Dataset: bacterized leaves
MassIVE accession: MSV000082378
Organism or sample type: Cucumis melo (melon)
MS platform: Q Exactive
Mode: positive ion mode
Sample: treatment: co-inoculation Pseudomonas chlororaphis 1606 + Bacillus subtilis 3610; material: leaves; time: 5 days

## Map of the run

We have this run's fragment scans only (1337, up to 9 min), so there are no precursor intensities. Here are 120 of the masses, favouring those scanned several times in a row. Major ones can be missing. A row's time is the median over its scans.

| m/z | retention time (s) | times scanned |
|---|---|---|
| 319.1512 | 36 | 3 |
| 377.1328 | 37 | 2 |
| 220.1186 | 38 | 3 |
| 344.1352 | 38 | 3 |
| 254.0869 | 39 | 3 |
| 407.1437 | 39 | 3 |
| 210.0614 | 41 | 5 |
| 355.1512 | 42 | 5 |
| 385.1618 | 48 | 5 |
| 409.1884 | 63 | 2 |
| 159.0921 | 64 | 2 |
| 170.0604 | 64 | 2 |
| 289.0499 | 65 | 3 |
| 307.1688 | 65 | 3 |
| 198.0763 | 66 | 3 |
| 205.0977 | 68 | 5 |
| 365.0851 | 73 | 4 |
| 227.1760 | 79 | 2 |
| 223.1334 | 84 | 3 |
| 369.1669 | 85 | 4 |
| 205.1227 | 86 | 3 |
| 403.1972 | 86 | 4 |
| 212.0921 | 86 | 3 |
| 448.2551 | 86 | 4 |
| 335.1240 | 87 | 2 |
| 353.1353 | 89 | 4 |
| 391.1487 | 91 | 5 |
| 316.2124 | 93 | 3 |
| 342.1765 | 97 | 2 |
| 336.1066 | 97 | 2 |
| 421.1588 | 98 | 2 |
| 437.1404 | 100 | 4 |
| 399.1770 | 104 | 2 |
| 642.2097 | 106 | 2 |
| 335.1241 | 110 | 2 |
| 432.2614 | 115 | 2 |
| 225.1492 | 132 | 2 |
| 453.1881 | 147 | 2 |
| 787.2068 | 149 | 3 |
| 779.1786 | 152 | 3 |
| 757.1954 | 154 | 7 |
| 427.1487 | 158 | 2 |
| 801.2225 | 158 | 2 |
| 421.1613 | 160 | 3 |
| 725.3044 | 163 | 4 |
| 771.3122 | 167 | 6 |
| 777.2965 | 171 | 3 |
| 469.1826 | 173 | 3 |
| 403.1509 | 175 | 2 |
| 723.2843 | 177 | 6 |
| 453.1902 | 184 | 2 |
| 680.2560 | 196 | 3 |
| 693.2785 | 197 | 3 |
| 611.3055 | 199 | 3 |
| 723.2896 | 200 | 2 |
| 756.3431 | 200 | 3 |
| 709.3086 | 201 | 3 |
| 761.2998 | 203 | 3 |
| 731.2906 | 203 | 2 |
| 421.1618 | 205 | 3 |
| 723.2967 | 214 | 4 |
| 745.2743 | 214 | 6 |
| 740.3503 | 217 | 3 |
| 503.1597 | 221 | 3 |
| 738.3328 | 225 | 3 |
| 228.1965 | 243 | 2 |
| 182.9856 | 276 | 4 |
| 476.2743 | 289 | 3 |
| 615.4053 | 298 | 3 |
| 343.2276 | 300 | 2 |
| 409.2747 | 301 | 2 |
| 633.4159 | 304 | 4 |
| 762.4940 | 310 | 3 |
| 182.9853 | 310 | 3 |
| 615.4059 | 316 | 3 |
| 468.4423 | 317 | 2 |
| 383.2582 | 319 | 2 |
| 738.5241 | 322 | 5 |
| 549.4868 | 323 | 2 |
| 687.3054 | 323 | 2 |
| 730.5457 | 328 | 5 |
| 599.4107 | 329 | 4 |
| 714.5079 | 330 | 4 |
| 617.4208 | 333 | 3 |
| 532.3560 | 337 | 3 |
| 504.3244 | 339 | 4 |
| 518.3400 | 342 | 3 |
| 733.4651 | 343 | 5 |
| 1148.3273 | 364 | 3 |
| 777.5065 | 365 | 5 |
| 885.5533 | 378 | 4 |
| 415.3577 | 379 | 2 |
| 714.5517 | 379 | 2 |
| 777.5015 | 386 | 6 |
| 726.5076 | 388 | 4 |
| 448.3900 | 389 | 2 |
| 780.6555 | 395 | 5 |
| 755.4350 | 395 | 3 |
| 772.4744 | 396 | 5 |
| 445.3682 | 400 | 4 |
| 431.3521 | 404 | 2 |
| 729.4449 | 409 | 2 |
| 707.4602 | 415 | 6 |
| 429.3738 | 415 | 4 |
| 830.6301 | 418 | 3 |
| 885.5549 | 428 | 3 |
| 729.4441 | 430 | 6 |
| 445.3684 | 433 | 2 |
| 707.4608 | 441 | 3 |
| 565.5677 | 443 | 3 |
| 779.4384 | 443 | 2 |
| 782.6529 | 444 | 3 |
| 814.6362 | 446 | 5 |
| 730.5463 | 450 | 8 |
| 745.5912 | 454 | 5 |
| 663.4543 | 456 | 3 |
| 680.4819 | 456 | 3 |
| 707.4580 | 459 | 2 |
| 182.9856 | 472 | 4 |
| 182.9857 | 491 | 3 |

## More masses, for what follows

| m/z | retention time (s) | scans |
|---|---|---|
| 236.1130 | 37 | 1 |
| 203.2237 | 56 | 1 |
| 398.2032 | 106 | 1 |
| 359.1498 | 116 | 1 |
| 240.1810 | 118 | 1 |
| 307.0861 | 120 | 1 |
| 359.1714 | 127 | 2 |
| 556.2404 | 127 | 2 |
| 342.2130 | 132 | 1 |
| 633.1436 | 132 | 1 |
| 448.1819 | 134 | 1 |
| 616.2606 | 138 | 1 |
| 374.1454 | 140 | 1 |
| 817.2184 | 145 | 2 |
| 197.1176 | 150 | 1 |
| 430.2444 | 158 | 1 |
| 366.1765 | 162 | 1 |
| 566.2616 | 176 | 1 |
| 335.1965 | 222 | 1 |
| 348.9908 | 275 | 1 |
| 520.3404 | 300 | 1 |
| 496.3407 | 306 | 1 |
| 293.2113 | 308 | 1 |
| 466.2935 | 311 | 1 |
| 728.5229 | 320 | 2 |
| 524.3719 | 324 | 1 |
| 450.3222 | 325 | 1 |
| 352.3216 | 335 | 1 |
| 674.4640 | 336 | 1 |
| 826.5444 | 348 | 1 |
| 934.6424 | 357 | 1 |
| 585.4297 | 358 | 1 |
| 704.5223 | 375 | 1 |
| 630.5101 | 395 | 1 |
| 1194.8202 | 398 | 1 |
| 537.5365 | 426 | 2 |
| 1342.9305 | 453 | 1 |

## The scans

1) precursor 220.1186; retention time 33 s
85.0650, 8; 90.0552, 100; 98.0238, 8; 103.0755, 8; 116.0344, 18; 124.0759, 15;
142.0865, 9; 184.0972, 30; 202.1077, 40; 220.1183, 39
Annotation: Putatively pantothenic acid (C9H17NO5, [M+H]+): CC(C)(CO)C(O)C(=O)NCCC(=O)O. (Organic oxygen compounds / Organooxygen compounds).
Peaks: 85.0650 C5H9O+; 90.0552 C3H8NO2+; 98.0238 C4H4NO2+; 103.0755 C5H11O2+ from *C(O)C(C)(C)CO; 116.0344 C4H6NO3+ from *C(=O)NCCC(=O)O; 124.0759 C7H10NO+; 142.0865 C7H12NO2+ (loss of C2H6O3); 184.0972 C9H14NO3+ (loss of 2 H2O); 202.1077 C9H16NO4+ (loss of H2O); 220.1183 C9H18NO5+ (precursor)

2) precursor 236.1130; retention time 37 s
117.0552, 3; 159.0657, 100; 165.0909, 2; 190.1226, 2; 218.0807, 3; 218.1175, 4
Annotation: [M+NH4]+ of C9H14O6; probably triacetin, CC(=O)OCC(COC(C)=O)OC(C)=O or a near isomer. Confidence 0.76.
Peaks: 159.0657 C7H11O4+ (loss of C2H7NO2)
Possible structures for C9H14O6 [M+NH4]+ (probability): triacetin, CC(=O)OCC(COC(C)=O)OC(C)=O (0.41); 1,1-diacetyloxypropan-2-yl acetate, CC(=O)OC(C)C(OC(C)=O)OC(C)=O (0.04); not listed (0.55)

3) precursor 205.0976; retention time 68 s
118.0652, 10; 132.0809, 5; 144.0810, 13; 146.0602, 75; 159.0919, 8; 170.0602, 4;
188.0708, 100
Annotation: Neutral formula C11H12N2O2 ([M+H]+); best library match Tryptophan, SMILES NC(Cc1c[nH]c2ccccc12)C(=O)O. Could also be O=C(O)CNCc1c[nH]c2ccccc12. (Organoheterocyclic compounds > Indoles and derivatives).
Peaks: 118.0652 C8H8N+ (loss of C3H5NO2); 132.0809 C9H10N+ (loss of C2H3NO2); 144.0810 C10H10N+ (loss of CH3NO2); 146.0602 C9H8NO+ (loss of C2H5NO); 159.0919 C10H11N2+ (loss of CH2O2); 170.0602 C11H8NO+ (loss of H2O + NH3); 188.0708 C11H10NO2+ (loss of NH3)

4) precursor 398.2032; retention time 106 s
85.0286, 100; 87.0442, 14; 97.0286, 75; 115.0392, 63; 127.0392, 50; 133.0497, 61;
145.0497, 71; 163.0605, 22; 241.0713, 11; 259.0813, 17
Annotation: [M+NH4]+ of C16H28O10; a weak lead is C=C(C)CCOC1OC(COC2OCC(O)C(O)C2O)C(O)C(O)C1O or something close to it. Confidence 0.52. Likely class: Fatty Acyls.
Peaks: 85.0286 C4H5O2+; 87.0442 C4H7O2+; 97.0286 C5H5O2+; 115.0392 C5H7O3+; 127.0392 C6H7O3+; 133.0497 C5H9O4+; 145.0497 C6H9O4+; 163.0605 C6H11O5+
Possible structures for C16H28O10 [M+NH4]+ (probability): C=C(C)CCOC1OC(COC2OCC(O)C(O)C2O)C(O)C(O)C1O (0.08); C=C(C)CCOC1OC(COC2OC(CO)C(O)C2O)C(O)C(O)C1O (0.05); CCC=CCOC1OC(COC2OCC(O)C(O)C2O)C(O)C(O)C1O (0.05); not listed (0.82)

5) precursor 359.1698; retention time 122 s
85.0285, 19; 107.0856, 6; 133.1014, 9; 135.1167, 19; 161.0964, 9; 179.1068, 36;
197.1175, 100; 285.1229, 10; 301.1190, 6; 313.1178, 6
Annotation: [M+H]+ of C17H26O8; a weak lead is CC1(C)CC(OC2OC(CO)C(O)C(O)C2O)CC2(C)OC(=O)C=C12 or something close to it. Confidence 0.61. Likely class: Organooxygen compounds.
Peaks: 85.0285 C4H5O2+; 107.0856 C8H11+; 133.1014 C10H13+; 135.1167 C10H15+; 161.0964 C11H13O+; 179.1068 C11H15O2+; 197.1175 C11H17O3+

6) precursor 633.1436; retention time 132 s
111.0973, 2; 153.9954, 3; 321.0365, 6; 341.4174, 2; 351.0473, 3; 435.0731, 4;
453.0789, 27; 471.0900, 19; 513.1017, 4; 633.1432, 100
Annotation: [M+Na]+ of C27H30O16; a weak lead is Lutonarin, O=c1cc(-c2ccc(O)c(O)c2)oc2cc(OC3OC(CO)C(O)C(O)C3O)c(C3OC(CO)C(O)C(O)C3O)c(O)c12 or something close to it. Confidence 0.53. Likely class: Flavonoids.
Peaks: 321.0365 C16H10NaO6+; 351.0473 C17H12NaO7+; 453.0789 C21H18NaO10+; 471.0900 C21H20NaO11+; 633.1432 C27H30NaO16+ (precursor)
Possible structures for C27H30O16 [M+Na]+ (probability): Lutonarin, O=c1cc(-c2ccc(O)c(O)c2)oc2cc(OC3OC(CO)C(O)C(O)C3O)c(C3OC(CO)C(O)C(O)C3O)c(O)c12 (0.20); Meloside L, O=c1cc(-c2ccc(O)c(O)c2)oc2cc(O)c(C3OC(CO)C(O)C(O)C3OC3OC(CO)C(O)C(O)C3O)c(O)c12 (0.06); 2''-O-Galactopyranosylorientin, O=c1cc(-c2ccc(O)c(O)c2)oc2c(C3OC(CO)C(O)C(O)C3OC3OC(CO)C(O)C(O)C3O)c(O)cc(O)c12 (0.04); not listed (0.70)

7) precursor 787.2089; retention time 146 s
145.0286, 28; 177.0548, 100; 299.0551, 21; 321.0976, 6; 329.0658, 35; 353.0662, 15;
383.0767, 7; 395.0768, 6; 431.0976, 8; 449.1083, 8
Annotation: [M+H]+ of C37H38O19: COc1cc(C=CC(=O)OCC2OC(OC3C(c4c(O)cc5oc(-c6ccc(O)c(O)c6)cc(=O)c5c4O)OC(CO)C(O)C3O)C(O)C(O)C2O)ccc1O, or an isomer much like it. Confidence 0.99. Likely class: Flavonoids.
Peaks: 145.0286 C9H5O2+; 177.0548 C10H9O3+; 299.0551 C16H11O6+; 321.0976 C16H17O7+; 329.0658 C17H13O7+; 353.0662 C19H13O7+; 383.0767 C20H15O8+; 395.0768 C21H15O8+; 431.0976 C21H19O10+; 449.1083 C21H21O11+
Possible structures for C37H38O19 [M+H]+ (probability): COc1cc(C=CC(=O)OCC2OC(OC3C(c4c(O)cc5oc(-c6ccc(O)c(O)c6)cc(=O)c5c4O)OC(CO)C(O)C3O)C(O)C(O)C2O)ccc1O (0.19); 7-O-(6-feruoylglucosyl)isoorientin, COc1cc(C=CC(=O)OCC2OC(Oc3cc4oc(-c5ccc(O)c(O)c5)cc(=O)c4c(O)c3C3OC(CO)C(O)C(O)C3O)C(O)C(O)C2O)ccc1O (0.08); not listed (0.73)

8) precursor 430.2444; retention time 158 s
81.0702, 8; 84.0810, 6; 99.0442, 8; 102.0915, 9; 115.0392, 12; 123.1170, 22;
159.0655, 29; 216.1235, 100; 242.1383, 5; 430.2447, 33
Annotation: [M+H]+ of C21H35NO8, probably COC(=O)CCC(=O)OCCN1C(C)(C)CC(OC(=O)CCC(=O)OC)CC1(C)C. Confidence 0.78. Likely class: Carboxylic acids and derivatives.
Peaks: 81.0702 C6H9+; 84.0810 C5H10N+ tetrahydropyridinium (piperidine type); 99.0442 C5H7O2+; 102.0915 C5H12NO+; 115.0392 C5H7O3+ from *C(=O)CCC(=O)OC; 123.1170 C9H15+; 159.0655 C7H11O4+ from *CCOC(=O)CCC(=O)OC; 216.1235 C10H18NO4+; 242.1383 C12H20NO4+; 430.2447 C21H36NO8+ (precursor)
Possible structures for C21H35NO8 [M+H]+ (probability): COC(=O)CCC(=O)OCCN1C(C)(C)CC(OC(=O)CCC(=O)OC)CC1(C)C (0.78); not listed (0.22)

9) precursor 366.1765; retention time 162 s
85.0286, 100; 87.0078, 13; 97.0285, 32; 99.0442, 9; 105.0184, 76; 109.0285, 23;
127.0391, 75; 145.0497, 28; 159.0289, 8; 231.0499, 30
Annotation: [M+NH4]+ of C15H24O9; a weak lead is CCC=CCCOC1OC(COC(=O)CC(=O)O)C(O)C(O)C1O or something close to it. Confidence 0.51.
Peaks: 85.0286 C4H5O2+; 87.0078 C3H3O3+; 97.0285 C5H5O2+; 99.0442 C5H7O2+; 105.0184 C3H5O4+; 109.0285 C6H5O2+; 127.0391 C6H7O3+; 145.0497 C6H9O4+; 159.0289 C6H7O5+
Possible structures for C15H24O9 [M+NH4]+ (probability): CCC=CCCOC1OC(COC(=O)CC(=O)O)C(O)C(O)C1O (0.43); not listed (0.57)

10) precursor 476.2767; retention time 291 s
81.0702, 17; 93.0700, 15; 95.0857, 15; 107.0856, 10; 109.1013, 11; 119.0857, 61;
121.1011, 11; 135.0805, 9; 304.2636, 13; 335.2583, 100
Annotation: Level 3: LPE 18:3 | C23H42NO7P | [M+H]+.
Peaks: 81.0702 C6H9+; 93.0700 C7H9+; 95.0857 C7H11+; 107.0856 C8H11+; 109.1013 C8H13+; 119.0857 C9H11+; 121.1011 C9H13+; 135.0805 C9H11O+; 304.2636 C20H34NO+; 335.2583 C21H35O3+

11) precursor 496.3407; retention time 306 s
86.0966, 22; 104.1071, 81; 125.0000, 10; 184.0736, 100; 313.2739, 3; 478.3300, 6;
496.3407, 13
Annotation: lysophosphatidylcholine; LPC 16:0; C24H50NO7P; [M+H]+. The spectrum gives chain length, not branching or attachment site.
Peaks: 86.0966 C5H12N+; 104.1071 C5H14NO+; 125.0000 C2H6O4P+; 184.0736 C5H15NO4P+; 478.3300 C24H49NO6P+ (loss of H2O); 496.3407 C24H51NO7P+ (precursor)

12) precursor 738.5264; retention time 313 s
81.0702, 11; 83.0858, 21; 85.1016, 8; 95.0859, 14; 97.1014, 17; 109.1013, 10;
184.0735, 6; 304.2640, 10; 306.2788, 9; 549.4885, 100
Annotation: [M+NH4]+ of PG 32:1, C38H73O10P (rule-based lipid annotation). Sum composition; the individual chains are not resolved.
Peaks: 81.0702 C6H9+; 83.0858 C6H11+; 85.1016 C6H13+; 95.0859 C7H11+; 97.1014 C7H13+; 109.1013 C8H13+; 304.2640 C20H34NO+; 306.2788 C20H36NO+; 549.4885 C35H65O4+

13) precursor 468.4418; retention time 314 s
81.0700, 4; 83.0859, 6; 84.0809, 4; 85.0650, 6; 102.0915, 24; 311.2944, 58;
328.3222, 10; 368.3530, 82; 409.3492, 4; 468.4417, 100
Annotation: [M+H]+ of C29H57NO3; probably CCCCCCCCCCCCCCCCCC(=O)OCCN1C(C)(C)CC(O)CC1(C)C or a near isomer. Confidence 0.71. Likely class: Fatty Acyls.
Peaks: 81.0700 C6H9+; 83.0859 C6H11+; 84.0809 C5H10N+; 85.0650 C5H9O+; 102.0915 C5H12NO+; 311.2944 C20H39O2+; 328.3222 C20H42NO2+; 368.3530 C23H46NO2+; 468.4417 C29H58NO3+ (precursor)

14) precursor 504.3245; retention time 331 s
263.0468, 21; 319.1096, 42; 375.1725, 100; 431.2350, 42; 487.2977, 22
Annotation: [M+NH4]+ of C29H43O4P; best candidate, uncertain: CC(C)(C)c1cc2c(c(C(C)(C)C)c1)OP(=O)(O)Oc1c(cc(C(C)(C)C)cc1C(C)(C)C)C2. Confidence 0.63.
Peaks: 263.0468 C13H12O4P+; 319.1096 C17H20O4P+; 375.1725 C21H28O4P+; 431.2350 C25H36O4P+ (loss of C4H11N); 487.2977 C29H44O4P+ (loss of NH3)
Possible structures for C29H43O4P [M+NH4]+ (probability): CC(C)(C)c1cc2c(c(C(C)(C)C)c1)OP(=O)(O)Oc1c(cc(C(C)(C)C)cc1C(C)(C)C)C2 (0.63); not listed (0.37)

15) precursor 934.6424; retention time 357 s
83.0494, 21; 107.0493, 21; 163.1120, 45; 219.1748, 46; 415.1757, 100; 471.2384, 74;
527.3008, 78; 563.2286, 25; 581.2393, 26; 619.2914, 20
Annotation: [M+NH4]+ of C56H84O10, probably CC(C)(C)c1cc(CCC(=O)OCC(CO)(COC(=O)CCc2cc(C(C)(C)C)c(O)c(C(C)(C)C)c2)COC(=O)CCc2cc(C(C)(C)C)c(O)c(C(C)(C)C)c2)cc(C(C)(C)C)c1O. Confidence 0.75.
Peaks: 83.0494 C5H7O+; 107.0493 C7H7O+ hydroxybenzyl; 163.1120 C11H15O+; 219.1748 C15H23O+ from *Cc1cc(C(C)(C)C)c(O)c(C(C)(C)C)c1; 415.1757 C23H27O7+; 471.2384 C27H35O7+; 527.3008 C31H43O7+; 581.2393 C32H37O10+
Possible structures for C56H84O10 [M+NH4]+ (probability): CC(C)(C)c1cc(CCC(=O)OCC(CO)(COC(=O)CCc2cc(C(C)(C)C)c(O)c(C(C)(C)C)c2)COC(=O)CCc2cc(C(C)(C)C)c(O)c(C(C)(C)C)c2)cc(C(C)(C)C)c1O (0.75); not listed (0.25)

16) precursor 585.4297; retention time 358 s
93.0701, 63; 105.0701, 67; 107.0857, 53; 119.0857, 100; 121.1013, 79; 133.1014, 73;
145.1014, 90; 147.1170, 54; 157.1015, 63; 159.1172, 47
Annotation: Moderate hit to Antheraxanthin, CC(C=CC=C(C)C=CC1=C(C)CC(O)CC1(C)C)=CC=CC=C(C)C=CC=C(C)C=CC12OC1(C)CC(O)CC2(C)C; C40H56O3 as [M+H]+. The formula is firmer than the structure. Compound class: Lipids and lipid-like molecules / Prenol lipids.
Peaks: 93.0701 C7H9+; 105.0701 C8H9+; 107.0857 C8H11+; 119.0857 C9H11+; 121.1013 C9H13+; 133.1014 C10H13+; 145.1014 C11H13+; 147.1170 C11H15+; 157.1015 C12H13+; 159.1172 C12H15+

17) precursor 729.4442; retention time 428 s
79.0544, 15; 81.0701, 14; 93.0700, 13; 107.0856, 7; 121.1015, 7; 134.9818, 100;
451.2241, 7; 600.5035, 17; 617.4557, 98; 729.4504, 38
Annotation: [M+Na]+ of C40H67O8P; a weak lead is CCC=CCC=CCC=CCCCCCCCC(=O)OCC(COP(=O)(O)OC)OC(=O)CCCCCCCC=CCC=CCC=CCC or something close to it. A better scan would help confirm this. Confidence 0.63.
Peaks: 79.0544 C6H7+; 81.0701 C6H9+; 93.0700 C7H9+; 107.0856 C8H11+; 121.1015 C9H13+; 134.9818 CH5NaO4P+; 729.4504 C40H67NaO8P+ (precursor)
Possible structures for C40H67O8P [M+Na]+ (probability): CCC=CCC=CCC=CCCCCCCCC(=O)OCC(COP(=O)(O)OC)OC(=O)CCCCCCCC=CCC=CCC=CCC (0.32); CCC=CCC=CCC=CCC=CCCCCCCC(=O)OC(COC(=O)CCCCCCCC=CCC=CCCC)COP(=O)(O)OC (0.05); not listed (0.63)

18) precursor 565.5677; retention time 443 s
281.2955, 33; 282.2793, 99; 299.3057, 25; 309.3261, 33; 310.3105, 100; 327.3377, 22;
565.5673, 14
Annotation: [M+H]+ of C36H72N2O2; probably N-[2-(hexadecanoylamino)ethyl]octadecanamide, CCCCCCCCCCCCCCCCCC(=O)NCCNC(=O)CCCCCCCCCCCCCCC or a near isomer. Confidence 0.73. Likely class: Fatty Acyls.
Peaks: 281.2955 C18H37N2+; 282.2793 C18H36NO+; 299.3057 C18H39N2O+; 309.3261 C20H41N2+; 310.3105 C20H40NO+; 327.3377 C20H43N2O+; 565.5673 C36H73N2O2+ (precursor)

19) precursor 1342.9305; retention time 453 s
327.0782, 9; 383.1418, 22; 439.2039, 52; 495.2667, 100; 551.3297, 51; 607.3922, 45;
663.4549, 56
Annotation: [2M+NH4]+ of C42H63O4P; best candidate, uncertain: Tris(2,4-di-tert-butylphenyl)phosphate, CC(C)(C)c1ccc(OP(=O)(Oc2ccc(C(C)(C)C)cc2C(C)(C)C)Oc2ccc(C(C)(C)C)cc2C(C)(C)C)c(C(C)(C)C)c1. Another ion of the same compound would help confirm this. Confidence 0.63.
Peaks: 327.0782 C18H16O4P+; 383.1418 C22H24O4P+; 439.2039 C26H32O4P+

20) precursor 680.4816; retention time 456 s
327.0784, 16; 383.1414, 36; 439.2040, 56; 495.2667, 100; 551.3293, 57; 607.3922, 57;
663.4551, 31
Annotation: Appears at about the same time as scan 19, and together they fit one molecule, C42H63O4P, as [2M+NH4]+ there and [M+NH4]+ here. [M+NH4]+ of C42H63O4P, probably Tris(2,4-di-tert-butylphenyl)phosphate, CC(C)(C)c1ccc(OP(=O)(Oc2ccc(C(C)(C)C)cc2C(C)(C)C)Oc2ccc(C(C)(C)C)cc2C(C)(C)C)c(C(C)(C)C)c1. Confidence 0.84. Likely class: Organic phosphoric acids and derivatives.
Peaks: 327.0784 C18H16O4P+; 383.1414 C22H24O4P+; 439.2040 C26H32O4P+; 495.2667 C30H40O4P+; 551.3293 C34H48O4P+; 607.3922 C38H56O4P+ (loss of C4H11N); 663.4551 C42H64O4P+ (loss of NH3)
Possible structures for C42H63O4P [M+NH4]+ (probability): Tris(2,4-di-tert-butylphenyl)phosphate, CC(C)(C)c1ccc(OP(=O)(Oc2ccc(C(C)(C)C)cc2C(C)(C)C)Oc2ccc(C(C)(C)C)cc2C(C)(C)C)c(C(C)(C)C)c1 (0.84); not listed (0.16)

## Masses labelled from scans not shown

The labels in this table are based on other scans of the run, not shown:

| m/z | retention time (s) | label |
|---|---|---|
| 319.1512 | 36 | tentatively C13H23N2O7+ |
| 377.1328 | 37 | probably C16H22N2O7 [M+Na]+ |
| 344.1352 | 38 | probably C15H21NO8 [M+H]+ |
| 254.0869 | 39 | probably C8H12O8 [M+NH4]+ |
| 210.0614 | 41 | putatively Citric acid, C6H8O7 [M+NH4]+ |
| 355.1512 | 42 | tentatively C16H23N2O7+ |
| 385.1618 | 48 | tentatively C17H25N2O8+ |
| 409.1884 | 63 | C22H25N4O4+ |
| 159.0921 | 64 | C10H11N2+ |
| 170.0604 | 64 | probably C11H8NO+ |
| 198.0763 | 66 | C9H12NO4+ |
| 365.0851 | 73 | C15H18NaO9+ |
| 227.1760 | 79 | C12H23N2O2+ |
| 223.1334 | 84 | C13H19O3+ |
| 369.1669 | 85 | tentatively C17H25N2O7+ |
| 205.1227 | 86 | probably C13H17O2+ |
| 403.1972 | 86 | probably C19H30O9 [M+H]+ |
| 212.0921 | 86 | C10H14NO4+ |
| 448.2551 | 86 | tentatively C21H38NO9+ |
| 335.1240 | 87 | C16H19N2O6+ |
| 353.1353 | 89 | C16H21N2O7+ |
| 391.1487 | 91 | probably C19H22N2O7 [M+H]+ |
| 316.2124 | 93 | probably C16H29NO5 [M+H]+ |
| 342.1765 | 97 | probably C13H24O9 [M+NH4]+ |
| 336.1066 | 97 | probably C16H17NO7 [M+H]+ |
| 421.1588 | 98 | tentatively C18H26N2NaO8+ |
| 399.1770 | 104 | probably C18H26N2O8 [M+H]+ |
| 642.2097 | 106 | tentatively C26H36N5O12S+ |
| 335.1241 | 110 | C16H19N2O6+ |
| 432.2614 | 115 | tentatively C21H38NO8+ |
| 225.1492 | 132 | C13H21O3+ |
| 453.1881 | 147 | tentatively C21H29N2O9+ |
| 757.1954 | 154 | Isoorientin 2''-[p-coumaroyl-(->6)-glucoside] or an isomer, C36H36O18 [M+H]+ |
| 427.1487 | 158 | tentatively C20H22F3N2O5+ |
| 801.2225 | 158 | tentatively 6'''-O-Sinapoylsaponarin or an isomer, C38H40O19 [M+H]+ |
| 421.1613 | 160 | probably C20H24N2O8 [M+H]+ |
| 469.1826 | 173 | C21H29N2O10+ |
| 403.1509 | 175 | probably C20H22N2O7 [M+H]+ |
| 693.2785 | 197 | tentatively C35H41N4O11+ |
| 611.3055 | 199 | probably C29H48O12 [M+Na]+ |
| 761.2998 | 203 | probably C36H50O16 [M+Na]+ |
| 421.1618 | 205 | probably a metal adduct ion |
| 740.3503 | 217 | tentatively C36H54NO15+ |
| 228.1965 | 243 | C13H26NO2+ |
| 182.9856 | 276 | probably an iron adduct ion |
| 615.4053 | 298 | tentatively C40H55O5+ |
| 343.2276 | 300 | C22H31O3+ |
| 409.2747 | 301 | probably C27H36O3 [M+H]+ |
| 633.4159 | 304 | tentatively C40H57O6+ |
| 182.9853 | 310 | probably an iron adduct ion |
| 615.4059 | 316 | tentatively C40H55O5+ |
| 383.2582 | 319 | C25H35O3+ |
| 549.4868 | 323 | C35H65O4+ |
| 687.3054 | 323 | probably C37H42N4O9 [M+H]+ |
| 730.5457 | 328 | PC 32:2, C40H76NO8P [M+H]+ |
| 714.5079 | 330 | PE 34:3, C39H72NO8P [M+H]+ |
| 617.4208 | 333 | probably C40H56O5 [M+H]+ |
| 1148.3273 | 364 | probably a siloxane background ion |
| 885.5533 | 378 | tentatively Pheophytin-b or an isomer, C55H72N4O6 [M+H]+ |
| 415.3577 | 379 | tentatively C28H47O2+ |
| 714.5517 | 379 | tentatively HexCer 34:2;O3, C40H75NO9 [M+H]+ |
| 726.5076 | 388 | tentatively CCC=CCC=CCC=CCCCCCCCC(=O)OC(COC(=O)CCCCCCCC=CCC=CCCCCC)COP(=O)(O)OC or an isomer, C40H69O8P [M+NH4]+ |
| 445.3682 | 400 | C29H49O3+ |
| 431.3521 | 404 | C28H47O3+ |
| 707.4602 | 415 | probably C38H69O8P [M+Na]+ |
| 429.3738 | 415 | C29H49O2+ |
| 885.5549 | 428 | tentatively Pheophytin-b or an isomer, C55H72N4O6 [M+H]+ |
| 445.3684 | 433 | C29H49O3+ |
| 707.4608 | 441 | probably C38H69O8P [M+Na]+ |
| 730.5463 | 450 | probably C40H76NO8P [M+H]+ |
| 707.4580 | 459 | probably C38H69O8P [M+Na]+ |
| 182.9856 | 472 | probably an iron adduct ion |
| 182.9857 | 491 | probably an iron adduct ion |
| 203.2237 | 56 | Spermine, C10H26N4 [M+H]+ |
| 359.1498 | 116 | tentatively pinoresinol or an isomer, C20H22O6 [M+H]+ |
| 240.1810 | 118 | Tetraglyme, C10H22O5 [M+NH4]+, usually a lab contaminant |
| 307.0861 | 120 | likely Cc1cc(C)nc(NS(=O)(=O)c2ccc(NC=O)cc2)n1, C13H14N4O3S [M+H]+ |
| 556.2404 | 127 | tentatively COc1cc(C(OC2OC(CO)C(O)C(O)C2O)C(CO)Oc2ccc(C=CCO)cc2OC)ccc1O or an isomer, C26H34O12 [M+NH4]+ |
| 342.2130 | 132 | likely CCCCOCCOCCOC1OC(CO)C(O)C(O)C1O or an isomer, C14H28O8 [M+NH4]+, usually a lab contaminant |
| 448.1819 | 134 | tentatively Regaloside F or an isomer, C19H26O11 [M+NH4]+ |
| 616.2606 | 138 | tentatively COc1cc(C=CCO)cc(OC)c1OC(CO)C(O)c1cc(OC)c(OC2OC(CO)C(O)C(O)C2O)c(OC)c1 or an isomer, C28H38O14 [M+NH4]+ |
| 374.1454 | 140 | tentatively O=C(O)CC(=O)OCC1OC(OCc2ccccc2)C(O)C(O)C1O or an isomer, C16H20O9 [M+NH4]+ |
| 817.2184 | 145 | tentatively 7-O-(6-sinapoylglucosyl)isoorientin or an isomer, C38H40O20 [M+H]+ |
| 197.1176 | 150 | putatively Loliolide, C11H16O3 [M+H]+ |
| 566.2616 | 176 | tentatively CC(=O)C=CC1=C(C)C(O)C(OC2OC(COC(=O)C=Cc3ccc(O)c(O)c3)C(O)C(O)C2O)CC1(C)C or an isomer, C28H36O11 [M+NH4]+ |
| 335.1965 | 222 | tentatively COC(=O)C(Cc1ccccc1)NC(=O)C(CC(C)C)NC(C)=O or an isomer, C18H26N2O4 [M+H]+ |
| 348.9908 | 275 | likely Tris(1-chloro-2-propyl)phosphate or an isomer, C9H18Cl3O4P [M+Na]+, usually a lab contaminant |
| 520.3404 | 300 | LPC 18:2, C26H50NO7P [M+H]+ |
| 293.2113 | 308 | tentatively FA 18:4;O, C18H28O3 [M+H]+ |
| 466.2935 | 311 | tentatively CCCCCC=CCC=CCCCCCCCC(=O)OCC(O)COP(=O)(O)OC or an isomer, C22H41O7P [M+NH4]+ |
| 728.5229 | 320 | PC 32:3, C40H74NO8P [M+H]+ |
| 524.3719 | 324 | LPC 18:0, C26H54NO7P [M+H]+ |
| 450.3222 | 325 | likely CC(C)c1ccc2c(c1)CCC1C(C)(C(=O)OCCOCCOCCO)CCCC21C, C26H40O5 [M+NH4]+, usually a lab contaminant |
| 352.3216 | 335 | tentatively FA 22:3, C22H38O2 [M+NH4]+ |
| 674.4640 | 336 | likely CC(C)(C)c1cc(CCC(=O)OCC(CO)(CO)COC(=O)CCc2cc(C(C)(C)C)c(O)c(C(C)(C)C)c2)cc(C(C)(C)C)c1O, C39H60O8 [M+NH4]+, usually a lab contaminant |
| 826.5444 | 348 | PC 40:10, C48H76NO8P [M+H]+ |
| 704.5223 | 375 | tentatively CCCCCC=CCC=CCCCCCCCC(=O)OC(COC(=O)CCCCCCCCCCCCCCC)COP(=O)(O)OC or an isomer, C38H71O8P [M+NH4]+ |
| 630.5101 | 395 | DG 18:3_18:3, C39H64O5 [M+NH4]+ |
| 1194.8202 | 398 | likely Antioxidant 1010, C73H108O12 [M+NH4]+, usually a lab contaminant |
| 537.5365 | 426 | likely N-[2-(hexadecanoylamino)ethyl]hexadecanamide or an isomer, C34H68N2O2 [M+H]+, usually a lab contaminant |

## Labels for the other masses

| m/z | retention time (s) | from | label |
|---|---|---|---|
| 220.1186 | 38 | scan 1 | putatively pantothenic acid, C9H17NO5 [M+H]+ |
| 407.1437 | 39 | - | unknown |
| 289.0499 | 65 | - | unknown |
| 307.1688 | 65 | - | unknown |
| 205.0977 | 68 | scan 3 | putatively Tryptophan or an isomer, C11H12N2O2 [M+H]+ |
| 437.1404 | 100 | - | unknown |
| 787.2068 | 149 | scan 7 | COc1cc(C=CC(=O)OCC2OC(OC3C(c4c(O)cc5oc(-c6ccc(O)c(O)c6)cc(=O)c5c4O)OC(CO)C(O)C3O)C(O)C(O)C2O)ccc1O or an isomer, C37H38O19 [M+H]+ |
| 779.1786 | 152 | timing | probably [M+Na]+ of the molecule that gives 757.1954 (C36H36O18) |
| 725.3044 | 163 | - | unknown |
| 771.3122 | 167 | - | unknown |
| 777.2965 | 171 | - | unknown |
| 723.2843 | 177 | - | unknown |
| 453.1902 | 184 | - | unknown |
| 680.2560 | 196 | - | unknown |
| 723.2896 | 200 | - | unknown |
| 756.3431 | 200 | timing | probably [M+NH4]+ of the molecule that gives 761.2998 (C36H50O16) |
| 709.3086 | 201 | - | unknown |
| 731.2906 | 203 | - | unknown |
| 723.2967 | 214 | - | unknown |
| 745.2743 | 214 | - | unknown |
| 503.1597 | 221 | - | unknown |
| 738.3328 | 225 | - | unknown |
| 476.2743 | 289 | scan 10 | LPE 18:3, C23H42NO7P [M+H]+ |
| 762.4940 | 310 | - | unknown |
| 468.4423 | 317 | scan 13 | likely CCCCCCCCCCCCCCCCCC(=O)OCCN1C(C)(C)CC(O)CC1(C)C or an isomer, C29H57NO3 [M+H]+, usually a lab contaminant |
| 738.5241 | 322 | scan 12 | PG 32:1 or its isomer BMP, C38H73O10P [M+NH4]+ |
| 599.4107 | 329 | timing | probably [M+H-H2O]+ of the molecule that gives 617.4208 (C40H56O5) |
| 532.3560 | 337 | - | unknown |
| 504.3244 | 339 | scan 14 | tentatively CC(C)(C)c1cc2c(c(C(C)(C)C)c1)OP(=O)(O)Oc1c(cc(C(C)(C)C)cc1C(C)(C)C)C2, C29H43O4P [M+NH4]+, usually a lab contaminant |
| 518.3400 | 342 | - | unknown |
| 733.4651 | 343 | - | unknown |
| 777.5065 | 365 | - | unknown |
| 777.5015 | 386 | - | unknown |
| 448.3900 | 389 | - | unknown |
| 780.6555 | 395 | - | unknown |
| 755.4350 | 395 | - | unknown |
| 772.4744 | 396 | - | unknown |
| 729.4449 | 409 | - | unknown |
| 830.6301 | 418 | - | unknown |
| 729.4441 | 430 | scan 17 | tentatively CCC=CCC=CCC=CCCCCCCCC(=O)OCC(COP(=O)(O)OC)OC(=O)CCCCCCCC=CCC=CCC=CCC or an isomer, C40H67O8P [M+Na]+ |
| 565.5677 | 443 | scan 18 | likely N-[2-(hexadecanoylamino)ethyl]octadecanamide or an isomer, C36H72N2O2 [M+H]+, usually a lab contaminant |
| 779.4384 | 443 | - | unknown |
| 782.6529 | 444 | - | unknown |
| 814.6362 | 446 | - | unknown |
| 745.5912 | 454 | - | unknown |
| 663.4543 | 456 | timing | probably [M+H]+ of the molecule that gives 680.4819 (likely Tris(2,4-di-tert-butylphenyl)phosphate), usually a lab contaminant |
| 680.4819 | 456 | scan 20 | likely Tris(2,4-di-tert-butylphenyl)phosphate, C42H63O4P [M+NH4]+, usually a lab contaminant |
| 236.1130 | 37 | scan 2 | likely triacetin or an isomer, C9H14O6 [M+NH4]+ |
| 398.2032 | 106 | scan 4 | tentatively C=C(C)CCOC1OC(COC2OCC(O)C(O)C2O)C(O)C(O)C1O or an isomer, C16H28O10 [M+NH4]+ |
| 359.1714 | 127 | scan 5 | tentatively CC1(C)CC(OC2OC(CO)C(O)C(O)C2O)CC2(C)OC(=O)C=C12 or an isomer, C17H26O8 [M+H]+ |
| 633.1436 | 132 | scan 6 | tentatively Lutonarin or an isomer, C27H30O16 [M+Na]+ |
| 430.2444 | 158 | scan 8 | likely COC(=O)CCC(=O)OCCN1C(C)(C)CC(OC(=O)CCC(=O)OC)CC1(C)C, C21H35NO8 [M+H]+, usually a lab contaminant |
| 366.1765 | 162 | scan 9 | tentatively CCC=CCCOC1OC(COC(=O)CC(=O)O)C(O)C(O)C1O or an isomer, C15H24O9 [M+NH4]+ |
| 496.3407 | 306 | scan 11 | LPC 16:0, C24H50NO7P [M+H]+ |
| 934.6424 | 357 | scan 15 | likely CC(C)(C)c1cc(CCC(=O)OCC(CO)(COC(=O)CCc2cc(C(C)(C)C)c(O)c(C(C)(C)C)c2)COC(=O)CCc2cc(C(C)(C)C)c(O)c(C(C)(C)C)c2)cc(C(C)(C)C)c1O, C56H84O10 [M+NH4]+, usually a lab contaminant |
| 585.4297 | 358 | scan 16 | tentatively Antheraxanthin or an isomer, C40H56O3 [M+H]+ |
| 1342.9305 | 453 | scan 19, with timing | probably [2M+NH4]+ of the molecule that gives 680.4819 (likely Tris(2,4-di-tert-butylphenyl)phosphate), usually a lab contaminant |

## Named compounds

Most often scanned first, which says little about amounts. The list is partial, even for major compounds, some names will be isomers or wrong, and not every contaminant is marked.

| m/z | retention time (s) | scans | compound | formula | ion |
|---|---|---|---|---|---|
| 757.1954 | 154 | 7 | Isoorientin 2''-[p-coumaroyl-(->6)-glucoside] or an isomer | C36H36O18 | [M+H]+ |
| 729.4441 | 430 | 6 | tentatively CCC=CCC=CCC=CCCCCCCCC(=O)OCC(COP(=O)(O)OC)OC(=O)CCCCCCCC=CCC=CCC=CCC or an isomer | C40H67O8P | [M+Na]+ |
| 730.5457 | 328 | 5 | PC 32:2 | C40H76NO8P | [M+H]+ |
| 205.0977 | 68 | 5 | putatively Tryptophan or an isomer | C11H12N2O2 | [M+H]+ |
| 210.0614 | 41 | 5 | putatively Citric acid | C6H8O7 | [M+NH4]+ |
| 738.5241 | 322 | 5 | PG 32:1 or its isomer BMP | C38H73O10P | [M+NH4]+ |
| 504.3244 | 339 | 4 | tentatively CC(C)(C)c1cc2c(c(C(C)(C)C)c1)OP(=O)(O)Oc1c(cc(C(C)(C)C)cc1C(C)(C)C)C2, usually a lab contaminant | C29H43O4P | [M+NH4]+ |
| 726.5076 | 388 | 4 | tentatively CCC=CCC=CCC=CCCCCCCCC(=O)OC(COC(=O)CCCCCCCC=CCC=CCCCCC)COP(=O)(O)OC or an isomer | C40H69O8P | [M+NH4]+ |
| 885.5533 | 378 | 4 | tentatively Pheophytin-b or an isomer | C55H72N4O6 | [M+H]+ |
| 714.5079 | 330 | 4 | PE 34:3 | C39H72NO8P | [M+H]+ |
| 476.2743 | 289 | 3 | LPE 18:3 | C23H42NO7P | [M+H]+ |
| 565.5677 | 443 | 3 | likely N-[2-(hexadecanoylamino)ethyl]octadecanamide or an isomer, usually a lab contaminant | C36H72N2O2 | [M+H]+ |
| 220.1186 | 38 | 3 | putatively pantothenic acid | C9H17NO5 | [M+H]+ |
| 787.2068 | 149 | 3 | COc1cc(C=CC(=O)OCC2OC(OC3C(c4c(O)cc5oc(-c6ccc(O)c(O)c6)cc(=O)c5c4O)OC(CO)C(O)C3O)C(O)C(O)C2O)ccc1O or an isomer | C37H38O19 | [M+H]+ |
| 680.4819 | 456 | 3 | likely Tris(2,4-di-tert-butylphenyl)phosphate, usually a lab contaminant | C42H63O4P | [M+NH4]+ |
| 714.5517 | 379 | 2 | tentatively HexCer 34:2;O3 | C40H75NO9 | [M+H]+ |
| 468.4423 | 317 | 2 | likely CCCCCCCCCCCCCCCCCC(=O)OCCN1C(C)(C)CC(O)CC1(C)C or an isomer, usually a lab contaminant | C29H57NO3 | [M+H]+ |
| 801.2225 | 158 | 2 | tentatively 6'''-O-Sinapoylsaponarin or an isomer | C38H40O19 | [M+H]+ |
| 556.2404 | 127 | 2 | tentatively COc1cc(C(OC2OC(CO)C(O)C(O)C2O)C(CO)Oc2ccc(C=CCO)cc2OC)ccc1O or an isomer | C26H34O12 | [M+NH4]+ |
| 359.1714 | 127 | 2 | tentatively CC1(C)CC(OC2OC(CO)C(O)C(O)C2O)CC2(C)OC(=O)C=C12 or an isomer | C17H26O8 | [M+H]+ |
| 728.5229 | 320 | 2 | PC 32:3 | C40H74NO8P | [M+H]+ |
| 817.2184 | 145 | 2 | tentatively 7-O-(6-sinapoylglucosyl)isoorientin or an isomer | C38H40O20 | [M+H]+ |
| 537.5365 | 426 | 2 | likely N-[2-(hexadecanoylamino)ethyl]hexadecanamide or an isomer, usually a lab contaminant | C34H68N2O2 | [M+H]+ |
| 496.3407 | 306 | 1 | LPC 16:0 | C24H50NO7P | [M+H]+ |
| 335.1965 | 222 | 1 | tentatively COC(=O)C(Cc1ccccc1)NC(=O)C(CC(C)C)NC(C)=O or an isomer | C18H26N2O4 | [M+H]+ |
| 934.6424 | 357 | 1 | likely CC(C)(C)c1cc(CCC(=O)OCC(CO)(COC(=O)CCc2cc(C(C)(C)C)c(O)c(C(C)(C)C)c2)COC(=O)CCc2cc(C(C)(C)C)c(O)c(C(C)(C)C)c2)cc(C(C)(C)C)c1O, usually a lab contaminant | C56H84O10 | [M+NH4]+ |
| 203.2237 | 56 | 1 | Spermine | C10H26N4 | [M+H]+ |
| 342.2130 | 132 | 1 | likely CCCCOCCOCCOC1OC(CO)C(O)C(O)C1O or an isomer, usually a lab contaminant | C14H28O8 | [M+NH4]+ |
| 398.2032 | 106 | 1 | tentatively C=C(C)CCOC1OC(COC2OCC(O)C(O)C2O)C(O)C(O)C1O or an isomer | C16H28O10 | [M+NH4]+ |
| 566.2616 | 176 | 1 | tentatively CC(=O)C=CC1=C(C)C(O)C(OC2OC(COC(=O)C=Cc3ccc(O)c(O)c3)C(O)C(O)C2O)CC1(C)C or an isomer | C28H36O11 | [M+NH4]+ |
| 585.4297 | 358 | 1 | tentatively Antheraxanthin or an isomer | C40H56O3 | [M+H]+ |
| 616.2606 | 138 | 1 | tentatively COc1cc(C=CCO)cc(OC)c1OC(CO)C(O)c1cc(OC)c(OC2OC(CO)C(O)C(O)C2O)c(OC)c1 or an isomer | C28H38O14 | [M+NH4]+ |
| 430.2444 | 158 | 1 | likely COC(=O)CCC(=O)OCCN1C(C)(C)CC(OC(=O)CCC(=O)OC)CC1(C)C, usually a lab contaminant | C21H35NO8 | [M+H]+ |
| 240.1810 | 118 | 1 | Tetraglyme, usually a lab contaminant | C10H22O5 | [M+NH4]+ |
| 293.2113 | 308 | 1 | tentatively FA 18:4;O | C18H28O3 | [M+H]+ |
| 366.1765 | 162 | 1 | tentatively CCC=CCCOC1OC(COC(=O)CC(=O)O)C(O)C(O)C1O or an isomer | C15H24O9 | [M+NH4]+ |
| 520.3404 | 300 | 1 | LPC 18:2 | C26H50NO7P | [M+H]+ |
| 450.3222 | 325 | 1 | likely CC(C)c1ccc2c(c1)CCC1C(C)(C(=O)OCCOCCOCCO)CCCC21C, usually a lab contaminant | C26H40O5 | [M+NH4]+ |
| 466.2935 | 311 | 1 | tentatively CCCCCC=CCC=CCCCCCCCC(=O)OCC(O)COP(=O)(O)OC or an isomer | C22H41O7P | [M+NH4]+ |
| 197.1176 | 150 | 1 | putatively Loliolide | C11H16O3 | [M+H]+ |
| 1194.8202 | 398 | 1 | likely Antioxidant 1010, usually a lab contaminant | C73H108O12 | [M+NH4]+ |
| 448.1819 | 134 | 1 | tentatively Regaloside F or an isomer | C19H26O11 | [M+NH4]+ |
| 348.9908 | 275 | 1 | likely Tris(1-chloro-2-propyl)phosphate or an isomer, usually a lab contaminant | C9H18Cl3O4P | [M+Na]+ |
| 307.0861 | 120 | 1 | likely Cc1cc(C)nc(NS(=O)(=O)c2ccc(NC=O)cc2)n1 | C13H14N4O3S | [M+H]+ |
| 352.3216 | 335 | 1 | tentatively FA 22:3 | C22H38O2 | [M+NH4]+ |
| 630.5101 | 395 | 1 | DG 18:3_18:3 | C39H64O5 | [M+NH4]+ |
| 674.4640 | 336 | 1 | likely CC(C)(C)c1cc(CCC(=O)OCC(CO)(CO)COC(=O)CCc2cc(C(C)(C)C)c(O)c(C(C)(C)C)c2)cc(C(C)(C)C)c1O, usually a lab contaminant | C39H60O8 | [M+NH4]+ |
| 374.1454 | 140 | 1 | tentatively O=C(O)CC(=O)OCC1OC(OCc2ccccc2)C(O)C(O)C1O or an isomer | C16H20O9 | [M+NH4]+ |
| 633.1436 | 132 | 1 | tentatively Lutonarin or an isomer | C27H30O16 | [M+Na]+ |
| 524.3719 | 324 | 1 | LPC 18:0 | C26H54NO7P | [M+H]+ |
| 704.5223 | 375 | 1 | tentatively CCCCCC=CCC=CCCCCCCCC(=O)OC(COC(=O)CCCCCCCCCCCCCCC)COP(=O)(O)OC or an isomer | C38H71O8P | [M+NH4]+ |
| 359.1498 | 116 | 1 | tentatively pinoresinol or an isomer | C20H22O6 | [M+H]+ |
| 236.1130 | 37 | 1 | likely triacetin or an isomer | C9H14O6 | [M+NH4]+ |
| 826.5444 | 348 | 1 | PC 40:10 | C48H76NO8P | [M+H]+ |